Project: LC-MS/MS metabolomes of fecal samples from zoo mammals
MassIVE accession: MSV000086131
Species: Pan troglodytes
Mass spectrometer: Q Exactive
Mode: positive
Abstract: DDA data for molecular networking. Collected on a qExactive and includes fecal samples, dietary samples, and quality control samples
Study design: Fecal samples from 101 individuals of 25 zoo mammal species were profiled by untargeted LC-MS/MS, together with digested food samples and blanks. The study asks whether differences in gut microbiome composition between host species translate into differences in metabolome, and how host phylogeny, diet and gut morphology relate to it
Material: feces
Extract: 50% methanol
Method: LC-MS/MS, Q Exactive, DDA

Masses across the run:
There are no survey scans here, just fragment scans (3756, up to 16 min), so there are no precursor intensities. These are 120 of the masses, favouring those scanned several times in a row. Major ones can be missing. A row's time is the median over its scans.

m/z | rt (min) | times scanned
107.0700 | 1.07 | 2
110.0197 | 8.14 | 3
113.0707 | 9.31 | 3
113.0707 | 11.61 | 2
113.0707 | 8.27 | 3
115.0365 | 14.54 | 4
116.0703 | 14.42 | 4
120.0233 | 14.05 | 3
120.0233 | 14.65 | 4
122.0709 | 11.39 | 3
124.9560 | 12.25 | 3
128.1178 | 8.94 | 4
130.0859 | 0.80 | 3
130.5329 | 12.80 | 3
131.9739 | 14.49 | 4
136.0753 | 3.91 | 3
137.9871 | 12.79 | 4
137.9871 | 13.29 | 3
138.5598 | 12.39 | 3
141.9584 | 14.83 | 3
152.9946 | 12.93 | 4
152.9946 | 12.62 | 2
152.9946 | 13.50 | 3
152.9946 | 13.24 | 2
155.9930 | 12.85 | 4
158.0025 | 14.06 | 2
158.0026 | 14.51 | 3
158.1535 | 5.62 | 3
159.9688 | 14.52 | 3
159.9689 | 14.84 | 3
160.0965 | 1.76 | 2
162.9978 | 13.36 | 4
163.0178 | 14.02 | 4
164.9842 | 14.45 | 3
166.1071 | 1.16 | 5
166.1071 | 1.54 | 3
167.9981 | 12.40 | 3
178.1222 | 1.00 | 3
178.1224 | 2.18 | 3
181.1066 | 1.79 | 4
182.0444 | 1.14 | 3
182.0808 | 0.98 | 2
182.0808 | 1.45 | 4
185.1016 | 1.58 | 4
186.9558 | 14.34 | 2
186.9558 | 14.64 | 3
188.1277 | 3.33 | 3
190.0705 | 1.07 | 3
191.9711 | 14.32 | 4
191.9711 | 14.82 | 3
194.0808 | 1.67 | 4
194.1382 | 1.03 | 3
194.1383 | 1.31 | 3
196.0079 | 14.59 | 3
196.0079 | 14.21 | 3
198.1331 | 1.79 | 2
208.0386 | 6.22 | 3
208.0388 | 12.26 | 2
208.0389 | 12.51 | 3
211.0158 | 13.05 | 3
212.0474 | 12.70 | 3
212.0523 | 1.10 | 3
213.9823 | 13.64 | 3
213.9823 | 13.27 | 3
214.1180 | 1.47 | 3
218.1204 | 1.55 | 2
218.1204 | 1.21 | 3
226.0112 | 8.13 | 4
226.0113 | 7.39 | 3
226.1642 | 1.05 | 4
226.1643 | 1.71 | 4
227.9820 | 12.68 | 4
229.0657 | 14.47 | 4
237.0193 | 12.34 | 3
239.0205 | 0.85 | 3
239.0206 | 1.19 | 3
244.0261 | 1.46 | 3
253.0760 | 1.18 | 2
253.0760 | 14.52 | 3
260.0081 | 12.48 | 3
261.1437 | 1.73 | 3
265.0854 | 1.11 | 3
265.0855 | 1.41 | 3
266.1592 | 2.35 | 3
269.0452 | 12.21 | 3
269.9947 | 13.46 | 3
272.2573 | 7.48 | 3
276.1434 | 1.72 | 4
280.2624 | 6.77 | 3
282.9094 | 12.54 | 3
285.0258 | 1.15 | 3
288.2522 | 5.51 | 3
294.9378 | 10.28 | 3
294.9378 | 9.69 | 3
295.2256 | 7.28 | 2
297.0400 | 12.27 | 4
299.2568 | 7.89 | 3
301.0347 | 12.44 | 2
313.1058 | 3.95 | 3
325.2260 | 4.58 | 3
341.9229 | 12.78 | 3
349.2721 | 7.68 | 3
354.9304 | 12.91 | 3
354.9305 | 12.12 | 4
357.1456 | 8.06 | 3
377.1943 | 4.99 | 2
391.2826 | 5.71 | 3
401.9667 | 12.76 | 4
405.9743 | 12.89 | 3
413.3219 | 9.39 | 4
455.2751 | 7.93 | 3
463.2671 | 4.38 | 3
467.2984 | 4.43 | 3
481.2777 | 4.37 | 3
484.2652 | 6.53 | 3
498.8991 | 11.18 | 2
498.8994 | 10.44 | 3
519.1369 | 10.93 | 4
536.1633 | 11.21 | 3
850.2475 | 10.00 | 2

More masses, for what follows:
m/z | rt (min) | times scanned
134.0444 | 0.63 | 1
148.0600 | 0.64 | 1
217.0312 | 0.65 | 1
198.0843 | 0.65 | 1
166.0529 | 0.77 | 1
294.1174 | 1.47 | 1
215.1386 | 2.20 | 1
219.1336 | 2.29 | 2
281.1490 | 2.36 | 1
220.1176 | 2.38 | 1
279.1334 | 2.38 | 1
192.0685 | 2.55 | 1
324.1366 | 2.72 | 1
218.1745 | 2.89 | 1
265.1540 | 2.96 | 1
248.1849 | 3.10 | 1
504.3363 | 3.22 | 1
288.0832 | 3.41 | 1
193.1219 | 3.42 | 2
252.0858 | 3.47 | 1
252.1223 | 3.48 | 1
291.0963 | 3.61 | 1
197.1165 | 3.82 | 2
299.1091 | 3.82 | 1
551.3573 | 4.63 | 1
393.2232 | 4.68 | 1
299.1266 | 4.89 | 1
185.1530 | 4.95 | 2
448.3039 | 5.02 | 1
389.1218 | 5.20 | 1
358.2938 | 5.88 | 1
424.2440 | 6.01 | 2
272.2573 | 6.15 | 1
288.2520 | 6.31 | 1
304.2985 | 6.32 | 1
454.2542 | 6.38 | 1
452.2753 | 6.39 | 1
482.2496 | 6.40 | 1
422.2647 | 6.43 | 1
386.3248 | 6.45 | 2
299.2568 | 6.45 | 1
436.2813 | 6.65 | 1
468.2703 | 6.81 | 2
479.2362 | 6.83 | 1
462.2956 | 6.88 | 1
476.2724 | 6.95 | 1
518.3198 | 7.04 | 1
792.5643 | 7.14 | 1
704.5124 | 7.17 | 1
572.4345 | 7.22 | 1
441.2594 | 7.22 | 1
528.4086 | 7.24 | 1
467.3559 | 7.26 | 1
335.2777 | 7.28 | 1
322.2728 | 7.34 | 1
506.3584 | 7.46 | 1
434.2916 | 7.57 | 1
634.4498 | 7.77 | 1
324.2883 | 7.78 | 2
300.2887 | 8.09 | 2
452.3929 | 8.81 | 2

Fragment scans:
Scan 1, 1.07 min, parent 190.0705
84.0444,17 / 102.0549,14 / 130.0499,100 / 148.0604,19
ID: [M+H]+ of N-acetyl-dl-glutamic acid (C7H11NO5); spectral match. CC(O)=NC(CCC(=O)O)C(=O)O.
Annotated peaks: m/z 84.0444 C4H6NO+; m/z 102.0549 C4H8NO2+ loss of C3H4O3; m/z 130.0499 C5H8NO3+ from *CC(N=C(C)O)C(=O)O; m/z 148.0604 C5H10NO4+ loss of C2H2O

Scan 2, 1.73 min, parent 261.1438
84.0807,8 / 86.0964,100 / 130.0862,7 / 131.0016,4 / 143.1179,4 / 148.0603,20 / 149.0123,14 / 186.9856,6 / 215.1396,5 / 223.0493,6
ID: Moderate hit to Leu-Glu, CC(C)CC(N)C(=O)NC(CCC(=O)O)C(=O)O; C11H20N2O5 as [M+H]+. The formula is firmer than the structure.
Annotated peaks: m/z 84.0807 C5H10N+; m/z 86.0964 C5H12N+; m/z 130.0862 C6H12NO2+; m/z 143.1179 C7H15N2O+; m/z 148.0603 C5H10NO4+; m/z 215.1396 C10H19N2O3+ loss of CH2O2

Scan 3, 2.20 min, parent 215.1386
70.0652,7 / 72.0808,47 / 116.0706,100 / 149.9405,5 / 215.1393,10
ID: C10H18N2O3, seen as [M+H]+. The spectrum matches Valylproline, CC(C)C(N)C(=O)N1CCCC1C(=O)O (MSI level 2). Regioisomers cannot be ruled out by MS2. Class: Carboxylic acids and derivatives.
Annotated peaks: m/z 70.0652 C4H8N+ pyrrolinium (proline/pyrrolidine immonium); m/z 72.0808 C4H10N+ valine immonium; m/z 116.0706 C5H10NO2+ from *N1CCCC1C(=O)O; m/z 215.1393 C10H19N2O3+ precursor

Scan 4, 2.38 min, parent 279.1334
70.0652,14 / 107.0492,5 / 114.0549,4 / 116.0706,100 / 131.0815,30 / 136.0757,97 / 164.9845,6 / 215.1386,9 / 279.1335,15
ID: [M+H]+ of C14H18N2O4. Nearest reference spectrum tyrosyl-proline, NC(Cc1ccc(O)cc1)C(=O)N1CCCC1C(=O)O; the fit is partial, so an isomer is as likely.
Annotated peaks: m/z 70.0652 C4H8N+; m/z 114.0549 C5H8NO2+; m/z 116.0706 C5H10NO2+; m/z 136.0757 C8H10NO+; m/z 279.1335 C14H19N2O4+ precursor

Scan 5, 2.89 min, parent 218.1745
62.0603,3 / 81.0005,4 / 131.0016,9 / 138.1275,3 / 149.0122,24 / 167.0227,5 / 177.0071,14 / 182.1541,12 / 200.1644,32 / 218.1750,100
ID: [M+H]+ of C11H23NO3; best candidate, uncertain: 9-(2-hydroxyethylamino)nonanoic acid, O=C(O)CCCCCCCCNCCO.

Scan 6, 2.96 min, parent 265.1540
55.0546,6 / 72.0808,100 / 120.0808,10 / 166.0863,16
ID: [M+H]+ of C14H20N2O3; probably Valylphenylalanine, CC(C)C(N)C(=O)NC(Cc1ccccc1)C(=O)O or a near isomer. Estimated probability 0.77. Likely class: Carboxylic acids and derivatives.
Annotated peaks: m/z 55.0546 C4H7+; m/z 72.0808 C4H10N+; m/z 120.0808 C8H10N+; m/z 166.0863 C9H12NO2+ loss of C5H9NO

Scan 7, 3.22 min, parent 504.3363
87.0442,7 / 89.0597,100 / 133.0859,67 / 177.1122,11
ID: [M+NH4]+ of C22H46O11; best candidate, uncertain: CCOCCOCCOCCOCCOCCOCCOCCOCCOCCOCCO. Estimated probability 0.63. Likely class: Organooxygen compounds.
Annotated peaks: m/z 87.0442 C4H7O2+; m/z 89.0597 C4H9O2+; m/z 133.0859 C6H13O3+; m/z 177.1122 C8H17O4+
Ranked candidates for C22H46O11 [M+NH4]+: CCOCCOCCOCCOCCOCCOCCOCCOCCOCCOCCO, p=63%; OCCOCCOCCOCCOCCCCOCCOCCOCCOCCOCCO, p=3%; something else, p=34%

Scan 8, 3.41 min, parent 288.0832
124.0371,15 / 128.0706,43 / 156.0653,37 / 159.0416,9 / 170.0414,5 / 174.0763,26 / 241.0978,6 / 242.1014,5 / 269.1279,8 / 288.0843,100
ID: Likely N-Phenylacetylglutamic acid, O=C(O)CCC(NC(=O)Cc1ccccc1)C(=O)O (C13H15NO5, [M+Na]+). Estimated probability 0.80. Likely class: Carboxylic acids and derivatives. Another ion of the same compound would help confirm this.
Annotated peaks: m/z 124.0371 C4H7NNaO2+; m/z 128.0706 C6H10NO2+; m/z 156.0653 C7H10NO3+; m/z 159.0416 C8H8NaO2+; m/z 174.0763 C7H12NO4+; m/z 288.0843 C13H15NNaO5+ precursor

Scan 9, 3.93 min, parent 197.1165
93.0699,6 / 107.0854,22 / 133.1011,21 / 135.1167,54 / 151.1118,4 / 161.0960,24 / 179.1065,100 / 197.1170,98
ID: Level 2: Loliolide | C11H16O3 | [M+H]+ | CC1(C)CC(O)CC2(C)OC(=O)C=C12.
Annotated peaks: m/z 93.0699 C7H9+; m/z 107.0854 C8H11+ loss of C3H6O3; m/z 133.1011 C10H13+ loss of CH2O2 + H2O; m/z 135.1167 C10H15+ loss of CH2O3; m/z 151.1118 C10H15O+ loss of CH2O2; m/z 161.0960 C11H13O+ loss of 2 H2O; m/z 179.1065 C11H15O2+ loss of H2O; m/z 197.1170 C11H17O3+ precursor

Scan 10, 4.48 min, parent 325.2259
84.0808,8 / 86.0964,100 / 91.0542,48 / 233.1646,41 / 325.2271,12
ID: [M]+ of Denatonium (C21H29N2O); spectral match. CC[N+](CC)(CC(=O)Nc1c(C)cccc1C)Cc1ccccc1.
Annotated peaks: m/z 84.0808 C5H10N+; m/z 86.0964 C5H12N+; m/z 91.0542 C7H7+ benzyl/tropylium; m/z 233.1646 C14H21N2O+ loss of C7H8; m/z 325.2271 C21H29N2O+ precursor

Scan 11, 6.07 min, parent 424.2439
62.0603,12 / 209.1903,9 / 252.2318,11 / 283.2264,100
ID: Fragments are those of a lysophosphatidylethanolamine. Mass fits LPE 14:1, C19H38NO7P, as [M+H]+.
Annotated peaks: m/z 62.0603 C2H8NO+; m/z 209.1903 C14H25O+; m/z 252.2318 C16H30NO+; m/z 283.2264 C17H31O3+

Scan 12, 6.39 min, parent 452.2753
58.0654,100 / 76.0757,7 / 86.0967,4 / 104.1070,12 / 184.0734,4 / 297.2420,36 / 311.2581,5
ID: A weak lead: LPE 16:1, C21H42NO7P, [M+H]+. This scan alone may not settle the call. Estimated probability 0.52.
Annotated peaks: m/z 58.0654 C3H8N+; m/z 76.0757 C3H10NO+; m/z 86.0967 C5H12N+; m/z 104.1070 C5H14NO+; m/z 184.0734 C5H15NO4P+; m/z 297.2420 C18H33O3+; m/z 311.2581 C19H35O3+

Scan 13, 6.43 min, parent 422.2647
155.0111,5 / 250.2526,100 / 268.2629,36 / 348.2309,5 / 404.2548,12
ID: A weak lead: LPE O-15:2, C20H40NO6P, [M+H]+. Estimated probability 0.58.
Annotated peaks: m/z 155.0111 C3H8O5P+; m/z 250.2526 C17H32N+; m/z 268.2629 C17H34NO+; m/z 348.2309 C17H35NO4P+ loss of C3H6O2; m/z 404.2548 C20H39NO5P+ loss of H2O

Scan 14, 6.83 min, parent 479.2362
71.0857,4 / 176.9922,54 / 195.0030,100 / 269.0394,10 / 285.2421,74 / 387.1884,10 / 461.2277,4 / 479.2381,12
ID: A weak lead: LPG 14:0, C20H41O9P, [M+Na]+. Estimated probability 0.58.
Annotated peaks: m/z 71.0857 C5H11+; m/z 176.9922 C3H7NaO5P+; m/z 195.0030 C3H9NaO6P+; m/z 269.0394 C6H15NaO8P+; m/z 285.2421 C17H33O3+; m/z 461.2277 C20H39NaO8P+ loss of H2O; m/z 479.2381 C20H41NaO9P+ precursor

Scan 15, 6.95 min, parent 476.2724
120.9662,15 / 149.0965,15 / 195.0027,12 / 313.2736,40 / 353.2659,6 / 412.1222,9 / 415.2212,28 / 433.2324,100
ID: LPE 16:0, C21H44NO7P, [M+Na]+ (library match). The spectrum gives chain length, not branching or attachment site.
Annotated peaks: m/z 195.0027 C3H9NaO6P+; m/z 313.2736 C19H37O3+; m/z 353.2659 C19H38NaO4+; m/z 415.2212 C19H37NaO6P+ loss of C2H7NO; m/z 433.2324 C19H39NaO7P+ loss of C2H5N

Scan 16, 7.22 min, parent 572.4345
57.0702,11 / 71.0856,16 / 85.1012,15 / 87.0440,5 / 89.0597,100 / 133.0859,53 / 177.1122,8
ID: Tentatively CCCCCCCCCCOCCOCCOCCOCCOCCOCCOCCOCCOCCO or a related isomer (C28H58O10, [M+NH4]+). Estimated probability 0.54. Likely class: Organooxygen compounds.
Annotated peaks: m/z 57.0702 C4H9+; m/z 71.0856 C5H11+; m/z 85.1012 C6H13+; m/z 87.0440 C4H7O2+; m/z 89.0597 C4H9O2+; m/z 133.0859 C6H13O3+; m/z 177.1122 C8H17O4+

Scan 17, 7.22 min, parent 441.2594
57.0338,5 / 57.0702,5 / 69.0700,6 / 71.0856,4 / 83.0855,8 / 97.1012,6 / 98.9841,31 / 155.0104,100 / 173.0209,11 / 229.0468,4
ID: A weak lead: LPG O-14:1, C20H41O8P, [M+H]+. Estimated probability 0.64.
Annotated peaks: m/z 57.0338 C3H5O+; m/z 57.0702 C4H9+; m/z 69.0700 C5H9+; m/z 71.0856 C5H11+; m/z 83.0855 C6H11+; m/z 97.1012 C7H13+; m/z 98.9841 H4O4P+; m/z 155.0104 C3H8O5P+; m/z 173.0209 C3H10O6P+; m/z 229.0468 C6H14O7P+

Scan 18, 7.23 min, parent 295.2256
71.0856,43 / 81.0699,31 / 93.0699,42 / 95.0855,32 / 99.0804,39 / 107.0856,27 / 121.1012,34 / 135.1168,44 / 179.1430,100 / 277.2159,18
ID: C18H30O3, seen as [M+H]+: FA 18:3;O. The places of the oxygens and of any double bond are not determined. Class: fatty acid.
Annotated peaks: m/z 71.0856 C5H11+; m/z 81.0699 C6H9+; m/z 93.0699 C7H9+; m/z 95.0855 C7H11+; m/z 99.0804 C6H11O+; m/z 107.0856 C8H11+; m/z 121.1012 C9H13+; m/z 135.1168 C10H15+; m/z 179.1430 C12H19O+; m/z 277.2159 C18H29O2+ loss of H2O

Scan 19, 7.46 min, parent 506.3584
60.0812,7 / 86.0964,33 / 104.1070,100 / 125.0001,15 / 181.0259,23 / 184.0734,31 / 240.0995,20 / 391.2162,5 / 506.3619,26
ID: Lipid LPC O-18:2 (C26H52NO6P, [M+H]+); chains and positions are not fixed. Estimated probability 0.92.
Annotated peaks: m/z 60.0812 C3H10N+; m/z 86.0964 C5H12N+; m/z 104.1070 C5H14NO+; m/z 125.0001 C2H6O4P+; m/z 181.0259 C5H10O5P+; m/z 184.0734 C5H15NO4P+; m/z 240.0995 C8H19NO5P+; m/z 506.3619 C26H53NO6P+ precursor

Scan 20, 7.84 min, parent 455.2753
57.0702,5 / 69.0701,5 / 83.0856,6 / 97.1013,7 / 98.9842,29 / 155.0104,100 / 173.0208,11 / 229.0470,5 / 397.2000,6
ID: A weak lead: LPG O-15:1, C21H43O8P, [M+H]+. Estimated probability 0.51.
Annotated peaks: m/z 57.0702 C4H9+; m/z 69.0701 C5H9+; m/z 83.0856 C6H11+; m/z 97.1013 C7H13+; m/z 98.9842 H4O4P+; m/z 155.0104 C3H8O5P+; m/z 173.0208 C3H10O6P+; m/z 229.0470 C6H14O7P+

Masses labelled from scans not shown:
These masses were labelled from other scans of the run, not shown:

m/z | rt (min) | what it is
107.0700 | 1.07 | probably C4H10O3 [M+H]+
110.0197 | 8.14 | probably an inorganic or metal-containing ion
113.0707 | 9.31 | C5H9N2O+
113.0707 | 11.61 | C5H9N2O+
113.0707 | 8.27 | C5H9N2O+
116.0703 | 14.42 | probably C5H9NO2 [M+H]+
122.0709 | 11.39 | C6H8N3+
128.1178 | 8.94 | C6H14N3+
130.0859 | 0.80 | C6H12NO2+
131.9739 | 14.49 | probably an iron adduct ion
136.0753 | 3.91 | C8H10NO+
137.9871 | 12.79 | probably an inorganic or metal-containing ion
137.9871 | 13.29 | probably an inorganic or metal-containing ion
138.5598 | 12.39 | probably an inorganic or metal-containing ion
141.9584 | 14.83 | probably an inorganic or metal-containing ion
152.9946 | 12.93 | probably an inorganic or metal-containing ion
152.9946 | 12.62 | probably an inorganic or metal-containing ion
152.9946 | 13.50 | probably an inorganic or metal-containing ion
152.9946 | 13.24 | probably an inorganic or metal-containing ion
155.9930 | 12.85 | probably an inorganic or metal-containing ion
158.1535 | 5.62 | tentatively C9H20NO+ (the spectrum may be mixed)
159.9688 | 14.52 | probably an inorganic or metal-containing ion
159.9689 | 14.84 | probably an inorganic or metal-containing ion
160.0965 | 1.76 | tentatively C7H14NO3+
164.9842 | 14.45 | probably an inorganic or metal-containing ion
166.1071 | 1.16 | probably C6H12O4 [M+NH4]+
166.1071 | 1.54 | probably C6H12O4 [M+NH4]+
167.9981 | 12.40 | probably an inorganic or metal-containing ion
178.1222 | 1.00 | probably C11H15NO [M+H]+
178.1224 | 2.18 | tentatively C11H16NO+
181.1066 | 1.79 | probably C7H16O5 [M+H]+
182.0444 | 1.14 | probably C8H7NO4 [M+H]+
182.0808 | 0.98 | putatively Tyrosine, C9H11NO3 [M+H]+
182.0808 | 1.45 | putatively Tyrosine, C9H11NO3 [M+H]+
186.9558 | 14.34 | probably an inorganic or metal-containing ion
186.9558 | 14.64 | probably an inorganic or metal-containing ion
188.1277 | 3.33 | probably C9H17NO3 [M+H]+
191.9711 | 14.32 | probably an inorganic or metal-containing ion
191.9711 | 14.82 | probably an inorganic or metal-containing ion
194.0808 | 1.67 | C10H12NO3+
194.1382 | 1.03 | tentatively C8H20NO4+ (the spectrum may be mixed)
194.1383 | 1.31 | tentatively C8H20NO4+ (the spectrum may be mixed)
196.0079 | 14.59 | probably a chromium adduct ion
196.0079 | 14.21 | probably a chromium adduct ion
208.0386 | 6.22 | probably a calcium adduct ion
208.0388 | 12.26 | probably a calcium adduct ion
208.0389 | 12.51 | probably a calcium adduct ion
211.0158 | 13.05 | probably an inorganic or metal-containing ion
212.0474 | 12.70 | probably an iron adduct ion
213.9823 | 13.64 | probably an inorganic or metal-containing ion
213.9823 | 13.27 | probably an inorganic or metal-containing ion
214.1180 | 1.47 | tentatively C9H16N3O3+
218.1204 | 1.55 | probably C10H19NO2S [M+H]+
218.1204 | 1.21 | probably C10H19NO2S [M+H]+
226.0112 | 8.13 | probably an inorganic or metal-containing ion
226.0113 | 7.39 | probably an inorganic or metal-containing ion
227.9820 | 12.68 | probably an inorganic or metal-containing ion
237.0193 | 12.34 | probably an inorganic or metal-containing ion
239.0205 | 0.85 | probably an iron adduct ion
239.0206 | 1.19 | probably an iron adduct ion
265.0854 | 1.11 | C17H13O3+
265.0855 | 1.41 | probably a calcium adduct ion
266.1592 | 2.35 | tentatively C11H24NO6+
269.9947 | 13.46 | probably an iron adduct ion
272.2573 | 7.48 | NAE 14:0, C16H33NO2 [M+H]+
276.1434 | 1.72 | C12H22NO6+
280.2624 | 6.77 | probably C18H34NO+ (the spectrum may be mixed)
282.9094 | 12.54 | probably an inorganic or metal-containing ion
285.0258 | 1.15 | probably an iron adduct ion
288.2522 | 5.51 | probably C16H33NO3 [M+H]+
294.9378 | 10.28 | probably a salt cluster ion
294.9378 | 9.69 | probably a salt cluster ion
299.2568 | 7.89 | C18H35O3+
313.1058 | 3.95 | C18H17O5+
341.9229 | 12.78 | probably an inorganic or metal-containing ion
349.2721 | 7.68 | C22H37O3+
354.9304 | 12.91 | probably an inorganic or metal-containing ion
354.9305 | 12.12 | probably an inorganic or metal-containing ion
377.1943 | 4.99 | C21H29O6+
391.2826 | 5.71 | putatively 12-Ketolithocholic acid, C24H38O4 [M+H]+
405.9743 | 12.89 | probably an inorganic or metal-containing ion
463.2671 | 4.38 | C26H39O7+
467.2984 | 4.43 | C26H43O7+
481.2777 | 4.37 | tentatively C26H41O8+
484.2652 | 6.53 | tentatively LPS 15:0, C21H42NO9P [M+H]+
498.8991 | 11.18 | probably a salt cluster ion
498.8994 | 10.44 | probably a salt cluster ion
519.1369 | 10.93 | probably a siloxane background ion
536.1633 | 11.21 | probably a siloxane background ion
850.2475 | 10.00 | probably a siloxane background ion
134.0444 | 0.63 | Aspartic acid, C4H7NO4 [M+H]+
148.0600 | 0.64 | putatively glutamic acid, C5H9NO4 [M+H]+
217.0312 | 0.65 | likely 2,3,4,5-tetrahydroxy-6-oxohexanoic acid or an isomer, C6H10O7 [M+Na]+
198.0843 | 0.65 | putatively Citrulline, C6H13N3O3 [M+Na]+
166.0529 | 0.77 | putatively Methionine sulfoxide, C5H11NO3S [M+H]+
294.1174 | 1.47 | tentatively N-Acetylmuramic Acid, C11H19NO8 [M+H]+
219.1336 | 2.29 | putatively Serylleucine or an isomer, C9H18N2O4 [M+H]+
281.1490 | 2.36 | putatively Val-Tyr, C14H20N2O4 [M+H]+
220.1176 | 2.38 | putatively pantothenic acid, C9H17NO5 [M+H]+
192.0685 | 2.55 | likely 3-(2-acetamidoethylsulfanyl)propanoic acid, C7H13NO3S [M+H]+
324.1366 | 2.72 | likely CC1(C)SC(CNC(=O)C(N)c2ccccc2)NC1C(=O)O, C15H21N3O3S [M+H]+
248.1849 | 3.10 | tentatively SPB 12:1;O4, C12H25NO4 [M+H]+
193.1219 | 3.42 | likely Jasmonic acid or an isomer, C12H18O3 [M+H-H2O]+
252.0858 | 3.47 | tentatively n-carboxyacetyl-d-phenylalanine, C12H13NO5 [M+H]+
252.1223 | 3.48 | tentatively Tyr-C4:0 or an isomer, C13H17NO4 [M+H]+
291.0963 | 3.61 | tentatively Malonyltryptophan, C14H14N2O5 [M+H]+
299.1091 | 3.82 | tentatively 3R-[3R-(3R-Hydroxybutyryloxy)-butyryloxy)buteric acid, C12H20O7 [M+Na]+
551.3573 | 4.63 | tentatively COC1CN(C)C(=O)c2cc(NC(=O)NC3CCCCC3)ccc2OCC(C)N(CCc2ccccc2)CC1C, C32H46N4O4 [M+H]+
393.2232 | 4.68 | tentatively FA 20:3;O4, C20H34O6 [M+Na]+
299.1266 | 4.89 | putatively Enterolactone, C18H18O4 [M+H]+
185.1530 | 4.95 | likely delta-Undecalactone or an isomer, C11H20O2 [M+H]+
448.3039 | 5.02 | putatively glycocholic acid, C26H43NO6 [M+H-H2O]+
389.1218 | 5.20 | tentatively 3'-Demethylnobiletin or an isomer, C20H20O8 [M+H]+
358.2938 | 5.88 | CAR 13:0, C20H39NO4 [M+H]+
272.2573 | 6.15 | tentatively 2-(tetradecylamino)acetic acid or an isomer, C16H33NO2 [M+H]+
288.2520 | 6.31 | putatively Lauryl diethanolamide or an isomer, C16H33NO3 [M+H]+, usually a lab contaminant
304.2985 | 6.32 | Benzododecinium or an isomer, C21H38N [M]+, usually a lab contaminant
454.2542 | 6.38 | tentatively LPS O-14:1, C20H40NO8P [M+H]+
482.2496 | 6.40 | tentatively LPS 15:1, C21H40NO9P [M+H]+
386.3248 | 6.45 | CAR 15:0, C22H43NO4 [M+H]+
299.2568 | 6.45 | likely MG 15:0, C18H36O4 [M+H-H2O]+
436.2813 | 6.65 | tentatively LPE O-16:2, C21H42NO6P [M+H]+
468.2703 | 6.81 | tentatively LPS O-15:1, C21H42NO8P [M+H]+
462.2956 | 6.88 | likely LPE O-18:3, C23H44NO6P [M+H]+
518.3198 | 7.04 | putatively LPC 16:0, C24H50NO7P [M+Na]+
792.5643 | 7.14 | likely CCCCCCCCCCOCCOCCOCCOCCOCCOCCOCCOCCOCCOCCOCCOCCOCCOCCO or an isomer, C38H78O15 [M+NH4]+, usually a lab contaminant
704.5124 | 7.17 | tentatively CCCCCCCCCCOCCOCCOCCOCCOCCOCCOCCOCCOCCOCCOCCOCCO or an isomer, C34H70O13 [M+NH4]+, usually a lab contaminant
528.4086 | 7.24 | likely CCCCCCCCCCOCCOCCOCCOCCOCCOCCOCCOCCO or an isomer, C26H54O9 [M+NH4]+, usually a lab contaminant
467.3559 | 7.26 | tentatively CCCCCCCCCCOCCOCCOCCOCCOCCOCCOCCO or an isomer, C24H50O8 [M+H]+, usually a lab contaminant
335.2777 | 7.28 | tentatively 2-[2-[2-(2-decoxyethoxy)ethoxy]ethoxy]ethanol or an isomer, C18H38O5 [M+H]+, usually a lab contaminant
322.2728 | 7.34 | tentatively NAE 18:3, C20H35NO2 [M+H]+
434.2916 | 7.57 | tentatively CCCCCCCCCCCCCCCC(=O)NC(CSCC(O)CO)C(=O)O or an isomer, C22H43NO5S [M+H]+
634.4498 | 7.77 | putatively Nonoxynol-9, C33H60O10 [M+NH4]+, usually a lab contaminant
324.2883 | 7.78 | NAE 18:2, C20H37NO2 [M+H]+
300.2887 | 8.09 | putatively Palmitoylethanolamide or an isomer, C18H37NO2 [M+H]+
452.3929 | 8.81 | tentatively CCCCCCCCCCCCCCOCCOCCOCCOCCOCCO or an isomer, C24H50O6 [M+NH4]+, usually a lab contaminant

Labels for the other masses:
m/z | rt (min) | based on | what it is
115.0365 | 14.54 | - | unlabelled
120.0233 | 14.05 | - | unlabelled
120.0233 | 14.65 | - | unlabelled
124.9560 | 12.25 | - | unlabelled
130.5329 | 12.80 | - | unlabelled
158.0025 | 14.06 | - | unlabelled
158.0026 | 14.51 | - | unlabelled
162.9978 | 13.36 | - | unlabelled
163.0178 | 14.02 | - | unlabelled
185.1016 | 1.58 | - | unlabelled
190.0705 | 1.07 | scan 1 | putatively N-acetyl-dl-glutamic acid, C7H11NO5 [M+H]+
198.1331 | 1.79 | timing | probably [M+NH4]+ of the molecule that gives 181.1066 (C7H16O5)
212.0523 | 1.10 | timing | probably [M+Na]+ of the molecule that gives 190.0705 (putatively N-acetyl-dl-glutamic acid)
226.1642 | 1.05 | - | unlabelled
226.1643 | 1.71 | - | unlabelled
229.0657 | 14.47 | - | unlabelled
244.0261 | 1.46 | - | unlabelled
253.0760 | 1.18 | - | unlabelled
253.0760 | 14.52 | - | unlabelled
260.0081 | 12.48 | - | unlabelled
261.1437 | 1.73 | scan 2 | tentatively Leu-Glu or an isomer, C11H20N2O5 [M+H]+
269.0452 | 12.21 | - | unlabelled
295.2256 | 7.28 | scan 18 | putatively FA 18:3;O, C18H30O3 [M+H]+
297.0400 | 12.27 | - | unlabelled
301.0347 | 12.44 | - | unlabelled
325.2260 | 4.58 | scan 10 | putatively Denatonium, C21H29N2O [M]+, usually a lab contaminant
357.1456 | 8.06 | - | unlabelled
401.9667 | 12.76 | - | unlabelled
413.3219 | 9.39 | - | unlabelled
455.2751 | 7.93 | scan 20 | tentatively LPG O-15:1, C21H43O8P [M+H]+
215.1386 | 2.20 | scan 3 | putatively Valylproline, C10H18N2O3 [M+H]+
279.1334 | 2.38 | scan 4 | tentatively tyrosyl-proline or an isomer, C14H18N2O4 [M+H]+
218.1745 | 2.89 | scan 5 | tentatively 9-(2-hydroxyethylamino)nonanoic acid, C11H23NO3 [M+H]+
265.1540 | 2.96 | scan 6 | likely Valylphenylalanine or an isomer, C14H20N2O3 [M+H]+
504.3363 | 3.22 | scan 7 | tentatively CCOCCOCCOCCOCCOCCOCCOCCOCCOCCOCCO, C22H46O11 [M+NH4]+, usually a lab contaminant
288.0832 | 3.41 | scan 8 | likely N-Phenylacetylglutamic acid, C13H15NO5 [M+Na]+
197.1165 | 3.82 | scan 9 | putatively Loliolide, C11H16O3 [M+H]+
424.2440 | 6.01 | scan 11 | LPE 14:1, C19H38NO7P [M+H]+
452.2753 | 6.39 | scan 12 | tentatively LPE 16:1, C21H42NO7P [M+H]+
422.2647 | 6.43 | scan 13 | tentatively LPE O-15:2, C20H40NO6P [M+H]+
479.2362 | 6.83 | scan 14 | tentatively LPG 14:0, C20H41O9P [M+Na]+
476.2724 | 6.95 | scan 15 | putatively LPE 16:0, C21H44NO7P [M+Na]+
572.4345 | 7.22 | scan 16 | tentatively CCCCCCCCCCOCCOCCOCCOCCOCCOCCOCCOCCOCCO or an isomer, C28H58O10 [M+NH4]+, usually a lab contaminant
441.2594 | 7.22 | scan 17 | tentatively LPG O-14:1, C20H41O8P [M+H]+
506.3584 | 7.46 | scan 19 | LPC O-18:2, C26H52NO6P [M+H]+

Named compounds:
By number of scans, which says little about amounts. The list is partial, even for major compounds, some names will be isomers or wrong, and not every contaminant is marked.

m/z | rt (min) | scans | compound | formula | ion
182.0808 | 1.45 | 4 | putatively Tyrosine | C9H11NO3 | [M+H]+
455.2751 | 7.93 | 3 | tentatively LPG O-15:1 | C21H43O8P | [M+H]+
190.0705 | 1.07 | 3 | putatively N-acetyl-dl-glutamic acid | C7H11NO5 | [M+H]+
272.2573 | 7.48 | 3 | NAE 14:0 | C16H33NO2 | [M+H]+
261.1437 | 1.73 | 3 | tentatively Leu-Glu or an isomer | C11H20N2O5 | [M+H]+
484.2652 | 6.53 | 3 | tentatively LPS 15:0 | C21H42NO9P | [M+H]+
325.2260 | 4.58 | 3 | putatively Denatonium, usually a lab contaminant | C21H29N2O | [M]+
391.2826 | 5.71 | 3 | putatively 12-Ketolithocholic acid | C24H38O4 | [M+H]+
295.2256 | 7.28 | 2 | putatively FA 18:3;O | C18H30O3 | [M+H]+
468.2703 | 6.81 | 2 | tentatively LPS O-15:1 | C21H42NO8P | [M+H]+
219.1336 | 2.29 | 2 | putatively Serylleucine or an isomer | C9H18N2O4 | [M+H]+
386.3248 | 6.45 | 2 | CAR 15:0 | C22H43NO4 | [M+H]+
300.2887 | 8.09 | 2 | putatively Palmitoylethanolamide or an isomer | C18H37NO2 | [M+H]+
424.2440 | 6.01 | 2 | LPE 14:1 | C19H38NO7P | [M+H]+
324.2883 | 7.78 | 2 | NAE 18:2 | C20H37NO2 | [M+H]+
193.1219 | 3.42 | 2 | likely Jasmonic acid or an isomer | C12H18O3 | [M+H-H2O]+
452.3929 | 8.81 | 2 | tentatively CCCCCCCCCCCCCCOCCOCCOCCOCCOCCO or an isomer, usually a lab contaminant | C24H50O6 | [M+NH4]+
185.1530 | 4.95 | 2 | likely delta-Undecalactone or an isomer | C11H20O2 | [M+H]+
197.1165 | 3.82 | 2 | putatively Loliolide | C11H16O3 | [M+H]+
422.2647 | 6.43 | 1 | tentatively LPE O-15:2 | C20H40NO6P | [M+H]+
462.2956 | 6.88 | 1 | likely LPE O-18:3 | C23H44NO6P | [M+H]+
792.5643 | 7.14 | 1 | likely CCCCCCCCCCOCCOCCOCCOCCOCCOCCOCCOCCOCCOCCOCCOCCOCCOCCO or an isomer, usually a lab contaminant | C38H78O15 | [M+NH4]+
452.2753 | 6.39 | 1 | tentatively LPE 16:1 | C21H42NO7P | [M+H]+
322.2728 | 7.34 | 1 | tentatively NAE 18:3 | C20H35NO2 | [M+H]+
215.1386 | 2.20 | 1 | putatively Valylproline | C10H18N2O3 | [M+H]+
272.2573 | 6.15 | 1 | tentatively 2-(tetradecylamino)acetic acid or an isomer | C16H33NO2 | [M+H]+
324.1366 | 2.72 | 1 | likely CC1(C)SC(CNC(=O)C(N)c2ccccc2)NC1C(=O)O | C15H21N3O3S | [M+H]+
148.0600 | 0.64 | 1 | putatively glutamic acid | C5H9NO4 | [M+H]+
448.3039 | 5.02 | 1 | putatively glycocholic acid | C26H43NO6 | [M+H-H2O]+
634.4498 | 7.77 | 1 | putatively Nonoxynol-9, usually a lab contaminant | C33H60O10 | [M+NH4]+
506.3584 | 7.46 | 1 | LPC O-18:2 | C26H52NO6P | [M+H]+
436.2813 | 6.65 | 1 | tentatively LPE O-16:2 | C21H42NO6P | [M+H]+
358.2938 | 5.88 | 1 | CAR 13:0 | C20H39NO4 | [M+H]+
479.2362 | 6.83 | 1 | tentatively LPG 14:0 | C20H41O9P | [M+Na]+
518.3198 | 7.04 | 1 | putatively LPC 16:0 | C24H50NO7P | [M+Na]+
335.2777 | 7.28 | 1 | tentatively 2-[2-[2-(2-decoxyethoxy)ethoxy]ethoxy]ethanol or an isomer, usually a lab contaminant | C18H38O5 | [M+H]+
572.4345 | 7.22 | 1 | tentatively CCCCCCCCCCOCCOCCOCCOCCOCCOCCOCCOCCOCCO or an isomer, usually a lab contaminant | C28H58O10 | [M+NH4]+
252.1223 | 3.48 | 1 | tentatively Tyr-C4:0 or an isomer | C13H17NO4 | [M+H]+
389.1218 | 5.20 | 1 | tentatively 3'-Demethylnobiletin or an isomer | C20H20O8 | [M+H]+
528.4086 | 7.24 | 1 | likely CCCCCCCCCCOCCOCCOCCOCCOCCOCCOCCOCCO or an isomer, usually a lab contaminant | C26H54O9 | [M+NH4]+
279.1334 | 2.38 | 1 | tentatively tyrosyl-proline or an isomer | C14H18N2O4 | [M+H]+
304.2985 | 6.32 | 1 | Benzododecinium or an isomer, usually a lab contaminant | C21H38N | [M]+
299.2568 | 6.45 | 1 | likely MG 15:0 | C18H36O4 | [M+H-H2O]+
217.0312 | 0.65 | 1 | likely 2,3,4,5-tetrahydroxy-6-oxohexanoic acid or an isomer | C6H10O7 | [M+Na]+
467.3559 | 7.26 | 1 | tentatively CCCCCCCCCCOCCOCCOCCOCCOCCOCCOCCO or an isomer, usually a lab contaminant | C24H50O8 | [M+H]+
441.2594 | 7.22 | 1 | tentatively LPG O-14:1 | C20H41O8P | [M+H]+
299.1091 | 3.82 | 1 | tentatively 3R-[3R-(3R-Hydroxybutyryloxy)-butyryloxy)buteric acid | C12H20O7 | [M+Na]+
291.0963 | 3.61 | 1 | tentatively Malonyltryptophan | C14H14N2O5 | [M+H]+
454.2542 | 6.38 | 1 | tentatively LPS O-14:1 | C20H40NO8P | [M+H]+
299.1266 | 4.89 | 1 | putatively Enterolactone | C18H18O4 | [M+H]+
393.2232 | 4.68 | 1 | tentatively FA 20:3;O4 | C20H34O6 | [M+Na]+
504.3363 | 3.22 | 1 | tentatively CCOCCOCCOCCOCCOCCOCCOCCOCCOCCOCCO, usually a lab contaminant | C22H46O11 | [M+NH4]+
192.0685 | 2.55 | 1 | likely 3-(2-acetamidoethylsulfanyl)propanoic acid | C7H13NO3S | [M+H]+
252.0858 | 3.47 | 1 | tentatively n-carboxyacetyl-d-phenylalanine | C12H13NO5 | [M+H]+
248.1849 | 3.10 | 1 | tentatively SPB 12:1;O4 | C12H25NO4 | [M+H]+
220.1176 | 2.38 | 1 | putatively pantothenic acid | C9H17NO5 | [M+H]+
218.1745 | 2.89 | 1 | tentatively 9-(2-hydroxyethylamino)nonanoic acid | C11H23NO3 | [M+H]+
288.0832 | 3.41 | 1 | likely N-Phenylacetylglutamic acid | C13H15NO5 | [M+Na]+
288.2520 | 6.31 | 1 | putatively Lauryl diethanolamide or an isomer, usually a lab contaminant | C16H33NO3 | [M+H]+
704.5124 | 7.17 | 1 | tentatively CCCCCCCCCCOCCOCCOCCOCCOCCOCCOCCOCCOCCOCCOCCOCCO or an isomer, usually a lab contaminant | C34H70O13 | [M+NH4]+
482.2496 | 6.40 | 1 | tentatively LPS 15:1 | C21H40NO9P | [M+H]+
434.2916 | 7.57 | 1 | tentatively CCCCCCCCCCCCCCCC(=O)NC(CSCC(O)CO)C(=O)O or an isomer | C22H43NO5S | [M+H]+
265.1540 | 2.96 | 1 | likely Valylphenylalanine or an isomer | C14H20N2O3 | [M+H]+
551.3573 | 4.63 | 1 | tentatively COC1CN(C)C(=O)c2cc(NC(=O)NC3CCCCC3)ccc2OCC(C)N(CCc2ccccc2)CC1C | C32H46N4O4 | [M+H]+
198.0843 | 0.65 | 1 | putatively Citrulline | C6H13N3O3 | [M+Na]+
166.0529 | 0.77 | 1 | putatively Methionine sulfoxide | C5H11NO3S | [M+H]+
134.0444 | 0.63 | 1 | Aspartic acid | C4H7NO4 | [M+H]+
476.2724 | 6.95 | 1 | putatively LPE 16:0 | C21H44NO7P | [M+Na]+
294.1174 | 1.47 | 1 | tentatively N-Acetylmuramic Acid | C11H19NO8 | [M+H]+
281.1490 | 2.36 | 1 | putatively Val-Tyr | C14H20N2O4 | [M+H]+